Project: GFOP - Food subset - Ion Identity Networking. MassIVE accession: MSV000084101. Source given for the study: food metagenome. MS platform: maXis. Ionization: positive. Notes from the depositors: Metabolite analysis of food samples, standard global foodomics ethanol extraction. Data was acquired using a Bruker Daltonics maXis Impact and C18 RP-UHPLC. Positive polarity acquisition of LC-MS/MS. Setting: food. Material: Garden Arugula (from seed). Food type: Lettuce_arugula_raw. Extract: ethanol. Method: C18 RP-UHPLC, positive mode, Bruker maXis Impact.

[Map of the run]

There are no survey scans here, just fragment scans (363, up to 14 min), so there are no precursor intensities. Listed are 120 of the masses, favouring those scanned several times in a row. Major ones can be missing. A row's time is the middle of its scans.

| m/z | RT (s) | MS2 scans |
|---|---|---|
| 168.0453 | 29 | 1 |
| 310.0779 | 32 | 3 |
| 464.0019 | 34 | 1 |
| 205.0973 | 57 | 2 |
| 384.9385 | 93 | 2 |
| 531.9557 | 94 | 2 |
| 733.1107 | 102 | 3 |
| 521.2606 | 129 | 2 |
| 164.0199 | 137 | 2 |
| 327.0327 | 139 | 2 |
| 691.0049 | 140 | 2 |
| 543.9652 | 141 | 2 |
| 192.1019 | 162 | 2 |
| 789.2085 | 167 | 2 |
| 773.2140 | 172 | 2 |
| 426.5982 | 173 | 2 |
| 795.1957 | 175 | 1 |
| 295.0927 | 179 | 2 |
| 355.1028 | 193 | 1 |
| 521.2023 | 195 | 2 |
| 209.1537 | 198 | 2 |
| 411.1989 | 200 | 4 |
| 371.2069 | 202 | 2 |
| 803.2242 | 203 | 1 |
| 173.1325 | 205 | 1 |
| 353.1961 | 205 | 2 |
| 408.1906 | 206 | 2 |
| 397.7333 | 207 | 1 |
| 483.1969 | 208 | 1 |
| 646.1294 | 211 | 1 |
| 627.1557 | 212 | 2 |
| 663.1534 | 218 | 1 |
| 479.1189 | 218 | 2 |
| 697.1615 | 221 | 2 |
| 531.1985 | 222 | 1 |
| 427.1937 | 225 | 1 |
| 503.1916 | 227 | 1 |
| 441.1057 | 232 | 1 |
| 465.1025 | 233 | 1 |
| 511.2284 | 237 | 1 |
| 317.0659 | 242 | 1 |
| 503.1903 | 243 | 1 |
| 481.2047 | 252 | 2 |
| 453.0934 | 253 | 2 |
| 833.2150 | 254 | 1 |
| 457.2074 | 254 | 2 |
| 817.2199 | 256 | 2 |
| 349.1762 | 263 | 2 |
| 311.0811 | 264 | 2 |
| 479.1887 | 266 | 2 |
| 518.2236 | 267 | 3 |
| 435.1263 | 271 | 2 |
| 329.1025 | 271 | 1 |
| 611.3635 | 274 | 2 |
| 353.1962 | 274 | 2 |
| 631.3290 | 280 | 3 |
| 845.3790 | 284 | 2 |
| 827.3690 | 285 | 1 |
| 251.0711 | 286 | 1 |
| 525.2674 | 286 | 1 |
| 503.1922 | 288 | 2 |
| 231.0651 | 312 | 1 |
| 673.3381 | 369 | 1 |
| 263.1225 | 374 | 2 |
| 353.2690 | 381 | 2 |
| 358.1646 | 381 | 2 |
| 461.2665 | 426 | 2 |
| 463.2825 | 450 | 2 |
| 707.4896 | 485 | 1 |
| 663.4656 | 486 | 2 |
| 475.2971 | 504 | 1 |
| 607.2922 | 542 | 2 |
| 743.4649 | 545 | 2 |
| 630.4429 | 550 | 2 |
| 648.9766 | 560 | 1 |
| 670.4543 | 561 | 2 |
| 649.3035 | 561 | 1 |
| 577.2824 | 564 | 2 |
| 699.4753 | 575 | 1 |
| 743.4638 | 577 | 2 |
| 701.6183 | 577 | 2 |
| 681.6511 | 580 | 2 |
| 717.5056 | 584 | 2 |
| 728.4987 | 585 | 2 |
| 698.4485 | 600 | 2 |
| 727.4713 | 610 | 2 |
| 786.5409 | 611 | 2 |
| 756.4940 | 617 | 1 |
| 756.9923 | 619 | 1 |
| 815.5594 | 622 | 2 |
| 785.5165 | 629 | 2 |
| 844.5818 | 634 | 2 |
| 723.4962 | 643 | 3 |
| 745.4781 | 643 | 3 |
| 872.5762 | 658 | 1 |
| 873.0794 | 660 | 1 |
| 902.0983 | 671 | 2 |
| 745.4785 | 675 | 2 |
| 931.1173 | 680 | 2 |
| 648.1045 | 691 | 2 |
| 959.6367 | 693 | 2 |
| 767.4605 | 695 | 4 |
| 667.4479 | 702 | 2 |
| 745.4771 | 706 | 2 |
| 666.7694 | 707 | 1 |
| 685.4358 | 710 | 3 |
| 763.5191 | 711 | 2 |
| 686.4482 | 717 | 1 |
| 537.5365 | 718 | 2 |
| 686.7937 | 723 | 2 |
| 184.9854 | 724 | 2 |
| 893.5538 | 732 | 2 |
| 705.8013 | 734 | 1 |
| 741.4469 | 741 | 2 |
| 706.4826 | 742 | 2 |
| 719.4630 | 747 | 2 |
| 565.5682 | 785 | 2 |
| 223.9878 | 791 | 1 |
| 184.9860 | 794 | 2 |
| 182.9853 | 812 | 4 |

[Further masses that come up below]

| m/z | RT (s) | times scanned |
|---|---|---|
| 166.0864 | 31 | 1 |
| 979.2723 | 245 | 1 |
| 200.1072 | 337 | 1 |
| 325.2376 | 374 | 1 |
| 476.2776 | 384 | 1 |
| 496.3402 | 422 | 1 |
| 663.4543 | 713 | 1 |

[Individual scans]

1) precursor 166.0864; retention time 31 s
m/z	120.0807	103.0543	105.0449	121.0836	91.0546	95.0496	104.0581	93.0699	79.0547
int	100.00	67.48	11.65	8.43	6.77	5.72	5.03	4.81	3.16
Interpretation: [M+H]+ of Phenylalanine (C9H11NO2); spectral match. NC(Cc1ccccc1)C(=O)O Isomers are not excluded. Class: Carboxylic acids and derivatives.
Annotated peaks: 120.0807: C8H10N+ phenylalanine immonium; 103.0543: C8H7+ loss of CH5NO2; 95.0496: C6H7O+ loss of C3H5NO; 93.0699: C7H9+ loss of C2H3NO2; 91.0546: C7H7+ benzyl/tropylium; 79.0547: C6H7+ loss of C3H5NO2

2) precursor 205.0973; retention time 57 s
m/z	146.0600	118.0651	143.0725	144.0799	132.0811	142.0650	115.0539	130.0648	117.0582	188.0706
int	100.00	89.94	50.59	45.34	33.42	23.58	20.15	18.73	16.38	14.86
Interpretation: [M+H]+ of Tryptophan (C11H12N2O2); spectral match. NC(Cc1c[nH]c2ccccc12)C(=O)O Regioisomers cannot be ruled out by MS2. Belongs to Organoheterocyclic compounds > Indoles and derivatives.
Annotated peaks: 188.0706: C11H10NO2+ loss of NH3; 146.0600: C9H8NO+ loss of C2H5NO; 144.0799: C10H10N+ loss of CH3NO2; 143.0725: C10H9N+•; 142.0650: C10H8N+ loss of CH5NO2; 132.0811: C9H10N+ loss of C2H3NO2; 130.0648: C9H8N+ indolylmethyl (quinolinium); 118.0651: C8H8N+ loss of C3H5NO2; 117.0582: C8H7N+•; 115.0539: C9H7+ loss of C2H6N2O2

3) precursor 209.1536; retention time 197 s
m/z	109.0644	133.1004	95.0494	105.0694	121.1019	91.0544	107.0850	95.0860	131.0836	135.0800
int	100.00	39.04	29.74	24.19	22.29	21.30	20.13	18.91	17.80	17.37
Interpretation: Ion C13H21O2+, likely [M+H]+ of C13H20O2; structure open.
Annotated peaks: 135.0800: C9H11O+ loss of C4H10O; 133.1004: C10H13+ loss of C3H8O2; 121.1019: C9H13+ loss of C4H8O2; 109.0644: C7H9O+; 107.0850: C8H11+; 105.0694: C8H9+; 95.0860: C7H11+; 95.0494: C6H7O+; 91.0544: C7H7+

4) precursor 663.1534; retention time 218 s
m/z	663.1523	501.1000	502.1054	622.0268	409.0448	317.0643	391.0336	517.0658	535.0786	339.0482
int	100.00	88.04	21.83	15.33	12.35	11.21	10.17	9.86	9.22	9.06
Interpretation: [M+Na]+ of C28H32O17: Isorhamnetin-3,7-di-O-glucoside, COc1cc(-c2oc3cc(OC4OC(CO)C(O)C(O)C4O)cc(O)c3c(=O)c2OC2OC(CO)C(O)C(O)C2O)ccc1O, or an isomer much like it. Class: Flavonoids.
Structure candidates for C28H32O17 [M+Na]+, most likely first: Isorhamnetin-3,7-di-O-glucoside, COc1cc(-c2oc3cc(OC4OC(CO)C(O)C(O)C4O)cc(O)c3c(=O)c2OC2OC(CO)C(O)C(O)C2O)ccc1O: 10%; COc1ccc(-c2cc(=O)c3c(O)c(OC4OC(CO)C(O)C(O)C4O)c(O)c(OC4OC(CO)C(O)C(O)C4O)c3o2)cc1: 5%; COc1cc(-c2oc3cc(O)cc(O)c3c(=O)c2OC2OC(CO)C(O)C(O)C2O)ccc1OC1OC(CO)C(O)C(O)C1O: 4%; other: 81%
Annotated peaks: 663.1523: C28H32NaO17+ precursor; 501.1000: C22H22NaO12+; 339.0482: C16H12NaO7+

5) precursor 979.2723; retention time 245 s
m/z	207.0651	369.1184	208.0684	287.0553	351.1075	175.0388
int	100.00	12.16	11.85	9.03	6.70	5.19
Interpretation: Tentatively COc1cc(C=CC(=O)OC2C(OC3C(Oc4c(-c5ccc(O)cc5)oc5cc(OC6OC(CO)C(O)C(O)C6O)cc(O)c5c4=O)OC(CO)C(O)C3O)OC(CO)C(O)C2O)cc(OC)c1O or a related isomer (C44H50O25, [M+H]+). Class: Flavonoids.
Structure candidates for C44H50O25 [M+H]+, most likely first: COc1cc(C=CC(=O)OC2C(OC3C(Oc4c(-c5ccc(O)cc5)oc5cc(OC6OC(CO)C(O)C(O)C6O)cc(O)c5c4=O)OC(CO)C(O)C3O)OC(CO)C(O)C2O)cc(OC)c1O: 10%; COc1cc(C=CC(=O)OC2C(Oc3c(-c4ccc(O)cc4)oc4cc(OC5OC(CO)C(O)C(O)C5OC5OC(CO)C(O)C(O)C5O)cc(O)c4c3=O)OC(CO)C(O)C2O)cc(OC)c1O: 10%; COc1cc(C=CC(=O)OCC2OC(OC3C(Oc4c(-c5ccc(O)cc5)oc5cc(OC6OC(CO)C(O)C(O)C6O)cc(O)c5c4=O)OC(CO)C(O)C3O)C(O)C(O)C2O)cc(OC)c1O: 4%; other: 76%
Annotated peaks: 369.1184: C17H21O9+; 351.1075: C17H19O8+; 287.0553: C15H11O6+; 207.0651: C11H11O4+; 175.0388: C10H7O3+

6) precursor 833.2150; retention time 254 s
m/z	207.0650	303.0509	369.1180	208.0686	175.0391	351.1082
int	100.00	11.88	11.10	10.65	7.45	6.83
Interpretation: Tentatively Quercetin 3-(6'''-sinapylglucosyl)(1->2)-galactoside, COc1cc(C=CC(=O)OCC2OC(OC3C(Oc4c(-c5ccc(O)c(O)c5)oc5cc(O)cc(O)c5c4=O)OC(CO)C(O)C3O)C(O)C(O)C2O)cc(OC)c1O or a related isomer (C38H40O21, [M+H]+).
Structure candidates for C38H40O21 [M+H]+, most likely first: Quercetin 3-(6'''-sinapylglucosyl)(1->2)-galactoside, COc1cc(C=CC(=O)OCC2OC(OC3C(Oc4c(-c5ccc(O)c(O)c5)oc5cc(O)cc(O)c5c4=O)OC(CO)C(O)C3O)C(O)C(O)C2O)cc(OC)c1O: 22%; COc1cc(C=CC(=O)OC2C(OC3C(Oc4c(-c5ccc(O)c(O)c5)oc5cc(O)cc(O)c5c4=O)OC(CO)C(O)C3O)OC(CO)C(O)C2O)cc(OC)c1O (in silico): 4%; COc1cc(C=CC(=O)OCC2OC(Oc3c(-c4ccc(O)c(O)c4)oc4cc(O)cc(O)c4c3=O)C(OC3OC(CO)C(O)C(O)C3O)C(O)C2O)cc(OC)c1O (in silico): 4%; other: 70%
Annotated peaks: 369.1180: C17H21O9+; 351.1082: C17H19O8+; 303.0509: C15H11O7+; 207.0650: C11H11O4+; 175.0391: C10H7O3+

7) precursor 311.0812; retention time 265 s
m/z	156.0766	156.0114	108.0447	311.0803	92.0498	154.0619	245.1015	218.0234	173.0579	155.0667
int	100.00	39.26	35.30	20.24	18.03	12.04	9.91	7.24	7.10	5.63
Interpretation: Putatively Sulfadimethoxine (C12H14N4O4S, [M+H]+): COc1cc(NS(=O)(=O)c2ccc(N)cc2)nc(OC)n1 Ambiguous: Sulfadoxine (COc1ncnc(NS(=O)(=O)c2ccc(N)cc2)c1OC) fits too.
Annotated peaks: 311.0803: C12H15N4O4S+ precursor; 218.0234: C6H8N3O4S+ loss of C6H7N; 156.0766: C6H10N3O2+; 156.0114: C6H6NO2S+; 154.0619: C6H8N3O2+; 108.0447: C6H6NO+; 92.0498: C6H6N+

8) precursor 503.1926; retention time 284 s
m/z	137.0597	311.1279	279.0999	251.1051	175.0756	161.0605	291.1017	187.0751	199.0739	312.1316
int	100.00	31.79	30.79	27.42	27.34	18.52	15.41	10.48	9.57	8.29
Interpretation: Neutral formula C26H32O11 ([M+H-H2O]+); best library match Dehydrodiconiferyl alcohol 4-O-beta-D-glucopyranoside, SMILES C(O)C1c2cc(C=CCO)cc(OC)c2OC1c1ccc(OC2OC(CO)C(O)C(O)C2O)c(OC)c1. Stereochemistry is not determined. Class: Phenylpropanoids and polyketides > 2-arylbenzofuran flavonoids.
Annotated peaks: 311.1279: C19H19O4+; 291.1017: C19H15O3+; 187.0751: C12H11O2+; 175.0756: C11H11O2+; 161.0605: C10H9O2+; 137.0597: C8H9O2+

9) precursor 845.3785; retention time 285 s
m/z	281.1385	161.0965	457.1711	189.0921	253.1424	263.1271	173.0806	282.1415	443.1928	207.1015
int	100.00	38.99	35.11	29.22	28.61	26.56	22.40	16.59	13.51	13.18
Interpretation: Ion C38H62NaO19+, likely [M+Na]+ of C38H62O19; structure open. A better scan would help confirm this.
Annotated peaks: 457.1711: C21H29O11+; 281.1385: C15H21O5+; 263.1271: C15H19O4+; 207.1015: C12H15O3+; 173.0806: C8H13O4+; 161.0965: C11H13O+

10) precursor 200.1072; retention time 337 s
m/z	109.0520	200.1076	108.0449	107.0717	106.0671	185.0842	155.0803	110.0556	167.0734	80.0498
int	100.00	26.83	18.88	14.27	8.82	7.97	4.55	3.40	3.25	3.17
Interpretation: Tentatively 3-(4-methylanilino)phenol, Cc1ccc(Nc2cccc(O)c2)cc1 or a related isomer (C13H13NO, [M+H]+). Class: Benzene and substituted derivatives.
Annotated peaks: 200.1076: C13H14NO+ precursor; 109.0520: C6H7NO+•; 108.0449: C6H6NO+ loss of C7H8

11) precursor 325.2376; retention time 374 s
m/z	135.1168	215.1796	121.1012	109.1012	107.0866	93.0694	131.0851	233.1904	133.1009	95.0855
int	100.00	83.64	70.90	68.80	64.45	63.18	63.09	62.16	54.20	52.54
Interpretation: Likely the lipid MG 16:3 (C19H32O4, [M+H]+).
Annotated peaks: 233.1904: C16H25O+ loss of C3H8O3; 215.1796: C16H23+; 135.1168: C10H15+; 133.1009: C10H13+; 131.0851: C10H11+; 121.1012: C9H13+; 109.1012: C8H13+; 95.0855: C7H11+; 93.0694: C7H9+

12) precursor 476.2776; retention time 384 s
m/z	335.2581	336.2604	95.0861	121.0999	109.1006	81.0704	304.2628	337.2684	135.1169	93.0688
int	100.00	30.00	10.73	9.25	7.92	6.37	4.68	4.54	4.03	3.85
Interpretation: Level 3: LPE 18:3 | C23H42NO7P | [M+H]+. The chain is known only by its carbons and double bonds.
Annotated peaks: 335.2581: C21H35O3+; 304.2628: C20H34NO+; 135.1169: C10H15+; 109.1006: C8H13+; 95.0861: C7H11+; 81.0704: C6H9+

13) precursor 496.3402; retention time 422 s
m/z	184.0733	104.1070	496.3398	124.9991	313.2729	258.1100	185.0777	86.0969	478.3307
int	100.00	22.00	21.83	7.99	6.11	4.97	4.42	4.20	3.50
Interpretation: Level 3: LPC 16:0 | C24H50NO7P | [M+H]+. Branching and the place of the chain on the backbone are not determined.
Annotated peaks: 496.3398: C24H51NO7P+ precursor; 313.2729: C19H37O3+; 258.1100: C8H21NO6P+; 184.0733: C5H15NO4P+; 124.9991: C2H6O4P+; 104.1070: C5H14NO+; 86.0969: C5H12N+

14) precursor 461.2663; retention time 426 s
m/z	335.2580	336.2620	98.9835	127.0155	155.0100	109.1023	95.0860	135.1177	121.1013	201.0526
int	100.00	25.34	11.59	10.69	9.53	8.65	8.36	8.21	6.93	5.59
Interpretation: Ion C23H42O7P+, likely [M+H]+ of C23H41O7P; structure open. Class: Glycerophospholipids.
Structure candidates for C23H41O7P [M+H]+, most likely first: CCC=CCC=CCC=CCCCCCCCC(=O)OCC(O)COP(=O)(O)OCC: 44%; CCC=CCC=CCC=CCCCCCCCC(=O)OC(CO)COP(=O)(O)OCC (in silico): 4%; other: 52%
Annotated peaks: 335.2580: C21H35O3+; 201.0526: C5H14O6P+; 155.0100: C3H8O5P+; 135.1177: C10H15+; 127.0155: C2H8O4P+; 121.1013: C9H13+; 98.9835: H4O4P+; 95.0860: C7H11+

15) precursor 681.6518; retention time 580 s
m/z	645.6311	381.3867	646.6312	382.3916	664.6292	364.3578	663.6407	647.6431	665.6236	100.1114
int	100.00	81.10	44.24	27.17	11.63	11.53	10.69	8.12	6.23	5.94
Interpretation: Tentatively CCCCCCC(O)CCCCCCCCCCC(=O)NCCCCCCNC(=O)CCCCCCCCCCC(O)CCCCCC or a related isomer (C42H84N2O4, [M+H]+).
Annotated peaks: 663.6407: C42H83N2O3+ loss of H2O; 645.6311: C42H81N2O2+ loss of 2 H2O; 364.3578: C24H46NO+; 100.1114: C6H14N+

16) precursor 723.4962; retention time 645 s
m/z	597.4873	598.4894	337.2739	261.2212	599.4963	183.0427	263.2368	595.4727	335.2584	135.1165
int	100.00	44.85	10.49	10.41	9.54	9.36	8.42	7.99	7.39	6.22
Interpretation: Ion C41H72O8P+, likely [M+H]+ of C41H71O8P; structure open.
Annotated peaks: 597.4873: C39H65O4+; 595.4727: C39H63O4+; 337.2739: C21H37O3+; 335.2584: C21H35O3+; 263.2368: C18H31O+; 261.2212: C18H29O+; 183.0427: C5H12O5P+; 135.1165: C10H15+

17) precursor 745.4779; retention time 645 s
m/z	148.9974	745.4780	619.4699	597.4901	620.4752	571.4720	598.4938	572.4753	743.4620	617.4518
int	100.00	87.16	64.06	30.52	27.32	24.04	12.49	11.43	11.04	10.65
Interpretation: Comes out with scan 16, and together they fit one molecule, C41H71O8P, as [M+H]+ there and [M+Na]+ here. So this ion is probably C41H71NaO8P+.
Annotated peaks: 745.4780: C41H71NaO8P+ precursor; 571.4720: C37H63O4+; 148.9974: C2H7NaO4P+

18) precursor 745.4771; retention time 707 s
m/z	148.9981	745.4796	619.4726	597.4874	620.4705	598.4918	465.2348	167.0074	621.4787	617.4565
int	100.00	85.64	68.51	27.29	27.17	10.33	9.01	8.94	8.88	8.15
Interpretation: Ion C41H71NaO8P+, likely [M+Na]+ of C41H71O8P; structure open. Class: Glycerophospholipids.
Annotated peaks: 745.4796: C41H71NaO8P+ precursor; 597.4874: C39H65O4+; 167.0074: C2H9NaO5P+; 148.9981: C2H7NaO4P+

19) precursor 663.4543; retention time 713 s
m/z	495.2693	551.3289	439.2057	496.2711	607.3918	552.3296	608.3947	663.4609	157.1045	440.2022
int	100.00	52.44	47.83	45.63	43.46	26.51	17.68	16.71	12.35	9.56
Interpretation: C42H63O4P, seen as [M+H]+. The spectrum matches Tris(2,4-di-tert-butylphenyl)phosphate, CC(C)(C)c1ccc(OP(=O)(Oc2ccc(C(C)(C)C)cc2C(C)(C)C)Oc2ccc(C(C)(C)C)cc2C(C)(C)C)c(C(C)(C)C)c1 (MSI level 2). Regioisomers cannot be ruled out by MS2.
Annotated peaks: 663.4609: C42H64O4P+ precursor; 607.3918: C38H56O4P+ loss of C4H8; 551.3289: C34H48O4P+

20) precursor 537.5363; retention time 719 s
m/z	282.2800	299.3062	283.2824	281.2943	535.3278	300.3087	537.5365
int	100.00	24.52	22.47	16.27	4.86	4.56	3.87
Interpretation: Tentatively N-[2-(hexadecanoylamino)ethyl]hexadecanamide, CCCCCCCCCCCCCCCC(=O)NCCNC(=O)CCCCCCCCCCCCCCC or a related isomer (C34H68N2O2, [M+H]+). Class: Fatty Acyls.
Annotated peaks: 537.5365: C34H69N2O2+ precursor; 299.3062: C18H39N2O+; 282.2800: C18H36NO+; 281.2943: C18H37N2+

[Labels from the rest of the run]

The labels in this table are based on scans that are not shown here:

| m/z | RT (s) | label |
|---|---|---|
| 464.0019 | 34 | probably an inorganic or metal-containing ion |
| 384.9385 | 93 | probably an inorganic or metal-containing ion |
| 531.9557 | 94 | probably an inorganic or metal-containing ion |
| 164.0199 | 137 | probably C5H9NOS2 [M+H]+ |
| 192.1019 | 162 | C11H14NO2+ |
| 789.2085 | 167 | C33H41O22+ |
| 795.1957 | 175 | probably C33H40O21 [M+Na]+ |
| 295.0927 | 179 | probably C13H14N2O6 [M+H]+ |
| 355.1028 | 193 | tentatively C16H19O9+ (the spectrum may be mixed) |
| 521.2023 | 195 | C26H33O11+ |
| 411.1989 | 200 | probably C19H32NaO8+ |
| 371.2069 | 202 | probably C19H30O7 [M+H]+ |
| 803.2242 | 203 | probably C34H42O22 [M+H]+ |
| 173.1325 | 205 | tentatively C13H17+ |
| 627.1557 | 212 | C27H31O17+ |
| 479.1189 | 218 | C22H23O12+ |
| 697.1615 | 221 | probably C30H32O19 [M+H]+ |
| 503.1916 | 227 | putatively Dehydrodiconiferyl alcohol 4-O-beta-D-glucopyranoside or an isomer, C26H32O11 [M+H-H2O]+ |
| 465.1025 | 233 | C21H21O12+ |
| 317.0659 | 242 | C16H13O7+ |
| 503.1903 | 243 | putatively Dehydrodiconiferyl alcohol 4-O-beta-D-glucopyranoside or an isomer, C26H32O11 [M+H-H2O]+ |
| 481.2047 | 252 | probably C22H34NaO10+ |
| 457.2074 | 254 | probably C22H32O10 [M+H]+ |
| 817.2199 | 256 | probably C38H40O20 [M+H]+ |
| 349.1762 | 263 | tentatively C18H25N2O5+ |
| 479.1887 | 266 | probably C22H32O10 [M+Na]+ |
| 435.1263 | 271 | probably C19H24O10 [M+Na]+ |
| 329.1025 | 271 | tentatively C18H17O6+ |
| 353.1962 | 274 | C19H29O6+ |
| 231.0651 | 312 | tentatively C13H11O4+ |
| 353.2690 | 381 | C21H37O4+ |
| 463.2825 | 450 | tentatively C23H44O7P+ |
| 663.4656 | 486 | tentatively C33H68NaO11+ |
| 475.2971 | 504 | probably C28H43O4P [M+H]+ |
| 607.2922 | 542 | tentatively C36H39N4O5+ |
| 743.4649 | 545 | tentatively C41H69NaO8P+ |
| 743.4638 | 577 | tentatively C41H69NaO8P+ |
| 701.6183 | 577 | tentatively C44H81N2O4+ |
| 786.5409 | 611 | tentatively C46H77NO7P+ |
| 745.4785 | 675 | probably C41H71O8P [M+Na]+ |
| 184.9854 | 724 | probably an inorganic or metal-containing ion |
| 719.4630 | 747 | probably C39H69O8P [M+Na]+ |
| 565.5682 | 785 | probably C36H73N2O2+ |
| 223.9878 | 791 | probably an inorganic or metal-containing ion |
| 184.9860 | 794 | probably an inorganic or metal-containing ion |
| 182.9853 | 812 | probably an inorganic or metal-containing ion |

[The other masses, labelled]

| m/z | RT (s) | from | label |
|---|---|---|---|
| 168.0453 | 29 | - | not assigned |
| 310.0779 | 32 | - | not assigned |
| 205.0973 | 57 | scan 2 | putatively Tryptophan, C11H12N2O2 [M+H]+ |
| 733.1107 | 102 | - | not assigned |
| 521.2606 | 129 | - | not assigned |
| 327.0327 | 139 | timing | probably [2M+H]+ of the molecule that gives 164.0199 (C5H9NOS2) |
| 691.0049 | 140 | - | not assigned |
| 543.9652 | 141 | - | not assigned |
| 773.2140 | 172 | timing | probably [M+H]+ of the molecule that gives 795.1957 (C33H40O21) |
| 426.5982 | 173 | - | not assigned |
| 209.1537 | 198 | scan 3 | probably C13H20O2 [M+H]+ |
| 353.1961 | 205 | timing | probably [M+H-H2O]+ of the molecule that gives 371.2069 (C19H30O7) |
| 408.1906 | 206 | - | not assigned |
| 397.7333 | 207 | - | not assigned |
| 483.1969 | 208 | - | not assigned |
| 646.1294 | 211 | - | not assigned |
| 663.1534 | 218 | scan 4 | Isorhamnetin-3,7-di-O-glucoside or an isomer, C28H32O17 [M+Na]+ |
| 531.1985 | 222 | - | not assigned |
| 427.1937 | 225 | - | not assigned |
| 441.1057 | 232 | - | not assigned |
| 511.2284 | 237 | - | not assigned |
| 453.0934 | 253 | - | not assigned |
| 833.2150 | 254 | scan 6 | tentatively Quercetin 3-(6'''-sinapylglucosyl)(1->2)-galactoside or an isomer, C38H40O21 [M+H]+ |
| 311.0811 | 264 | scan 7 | putatively Sulfadimethoxine or an isomer, C12H14N4O4S [M+H]+, often an added standard |
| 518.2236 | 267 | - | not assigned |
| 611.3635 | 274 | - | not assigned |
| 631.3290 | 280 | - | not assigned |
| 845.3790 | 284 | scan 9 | probably C38H62O19 [M+Na]+ |
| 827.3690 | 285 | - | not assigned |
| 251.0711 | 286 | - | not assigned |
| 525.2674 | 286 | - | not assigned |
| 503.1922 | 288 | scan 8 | putatively Dehydrodiconiferyl alcohol 4-O-beta-D-glucopyranoside or an isomer, C26H32O11 [M+H-H2O]+ |
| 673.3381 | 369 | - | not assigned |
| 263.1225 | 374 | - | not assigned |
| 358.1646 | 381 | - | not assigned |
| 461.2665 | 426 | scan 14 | probably C23H41O7P [M+H]+ |
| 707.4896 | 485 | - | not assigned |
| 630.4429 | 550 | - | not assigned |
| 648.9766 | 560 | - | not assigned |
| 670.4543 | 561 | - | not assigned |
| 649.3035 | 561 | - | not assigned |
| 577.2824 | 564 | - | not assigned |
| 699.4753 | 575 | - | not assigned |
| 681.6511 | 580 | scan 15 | tentatively CCCCCCC(O)CCCCCCCCCCC(=O)NCCCCCCNC(=O)CCCCCCCCCCC(O)CCCCCC or an isomer, C42H84N2O4 [M+H]+, usually a lab contaminant |
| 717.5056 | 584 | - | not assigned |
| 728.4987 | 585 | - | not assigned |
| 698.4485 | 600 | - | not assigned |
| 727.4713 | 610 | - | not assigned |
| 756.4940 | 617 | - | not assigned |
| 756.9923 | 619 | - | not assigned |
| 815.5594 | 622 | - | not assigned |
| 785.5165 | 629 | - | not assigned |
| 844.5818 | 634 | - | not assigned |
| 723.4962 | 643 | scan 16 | probably C41H71O8P [M+H]+ |
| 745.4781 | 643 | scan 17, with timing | probably [M+Na]+ of the molecule that gives 723.4962 (C41H71O8P) |
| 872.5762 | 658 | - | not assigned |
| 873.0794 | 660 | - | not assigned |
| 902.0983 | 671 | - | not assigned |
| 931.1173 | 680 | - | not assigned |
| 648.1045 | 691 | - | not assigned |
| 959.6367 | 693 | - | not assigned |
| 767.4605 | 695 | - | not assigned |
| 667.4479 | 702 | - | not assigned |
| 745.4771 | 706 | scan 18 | probably C41H71O8P [M+Na]+ |
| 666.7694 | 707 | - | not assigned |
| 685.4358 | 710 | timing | probably [M+Na]+ of the molecule that gives 663.4543 (putatively Tris(2,4-di-tert-butylphenyl)phosphate), usually a lab contaminant |
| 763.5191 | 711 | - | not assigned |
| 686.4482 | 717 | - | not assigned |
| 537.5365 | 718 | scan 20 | tentatively N-[2-(hexadecanoylamino)ethyl]hexadecanamide or an isomer, C34H68N2O2 [M+H]+, usually a lab contaminant |
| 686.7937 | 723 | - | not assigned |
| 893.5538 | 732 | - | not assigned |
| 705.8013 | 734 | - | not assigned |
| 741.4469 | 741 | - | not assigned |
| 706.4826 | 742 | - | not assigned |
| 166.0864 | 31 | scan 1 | putatively Phenylalanine, C9H11NO2 [M+H]+ |
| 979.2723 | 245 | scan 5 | tentatively COc1cc(C=CC(=O)OC2C(OC3C(Oc4c(-c5ccc(O)cc5)oc5cc(OC6OC(CO)C(O)C(O)C6O)cc(O)c5c4=O)OC(CO)C(O)C3O)OC(CO)C(O)C2O)cc(OC)c1O or an isomer, C44H50O25 [M+H]+ |
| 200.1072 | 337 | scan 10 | tentatively 3-(4-methylanilino)phenol or an isomer, C13H13NO [M+H]+ |
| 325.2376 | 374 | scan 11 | likely MG 16:3, C19H32O4 [M+H]+ |
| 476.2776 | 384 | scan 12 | LPE 18:3, C23H42NO7P [M+H]+ |
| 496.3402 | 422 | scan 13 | LPC 16:0, C24H50NO7P [M+H]+ |
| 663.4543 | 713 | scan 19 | putatively Tris(2,4-di-tert-butylphenyl)phosphate, C42H63O4P [M+H]+, usually a lab contaminant |

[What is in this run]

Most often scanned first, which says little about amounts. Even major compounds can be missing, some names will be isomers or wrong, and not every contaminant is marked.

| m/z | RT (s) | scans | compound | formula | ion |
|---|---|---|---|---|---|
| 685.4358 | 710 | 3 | putatively Tris(2,4-di-tert-butylphenyl)phosphate, usually a lab contaminant | C42H63O4P | probably [M+Na]+ |
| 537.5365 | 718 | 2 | tentatively N-[2-(hexadecanoylamino)ethyl]hexadecanamide or an isomer, usually a lab contaminant | C34H68N2O2 | [M+H]+ |
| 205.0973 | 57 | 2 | putatively Tryptophan | C11H12N2O2 | [M+H]+ |
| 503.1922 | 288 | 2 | putatively Dehydrodiconiferyl alcohol 4-O-beta-D-glucopyranoside or an isomer | C26H32O11 | [M+H-H2O]+ |
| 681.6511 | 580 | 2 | tentatively CCCCCCC(O)CCCCCCCCCCC(=O)NCCCCCCNC(=O)CCCCCCCCCCC(O)CCCCCC or an isomer, usually a lab contaminant | C42H84N2O4 | [M+H]+ |
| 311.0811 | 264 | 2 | putatively Sulfadimethoxine or an isomer, often an added standard | C12H14N4O4S | [M+H]+ |
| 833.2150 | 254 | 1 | tentatively Quercetin 3-(6'''-sinapylglucosyl)(1->2)-galactoside or an isomer | C38H40O21 | [M+H]+ |
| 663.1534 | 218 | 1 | Isorhamnetin-3,7-di-O-glucoside or an isomer | C28H32O17 | [M+Na]+ |
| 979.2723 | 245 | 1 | tentatively COc1cc(C=CC(=O)OC2C(OC3C(Oc4c(-c5ccc(O)cc5)oc5cc(OC6OC(CO)C(O)C(O)C6O)cc(O)c5c4=O)OC(CO)C(O)C3O)OC(CO)C(O)C2O)cc(OC)c1O or an isomer | C44H50O25 | [M+H]+ |
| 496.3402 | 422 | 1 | LPC 16:0 | C24H50NO7P | [M+H]+ |
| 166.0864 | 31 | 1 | putatively Phenylalanine | C9H11NO2 | [M+H]+ |
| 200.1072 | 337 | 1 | tentatively 3-(4-methylanilino)phenol or an isomer | C13H13NO | [M+H]+ |
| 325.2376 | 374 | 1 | likely MG 16:3 | C19H32O4 | [M+H]+ |
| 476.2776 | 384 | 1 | LPE 18:3 | C23H42NO7P | [M+H]+ |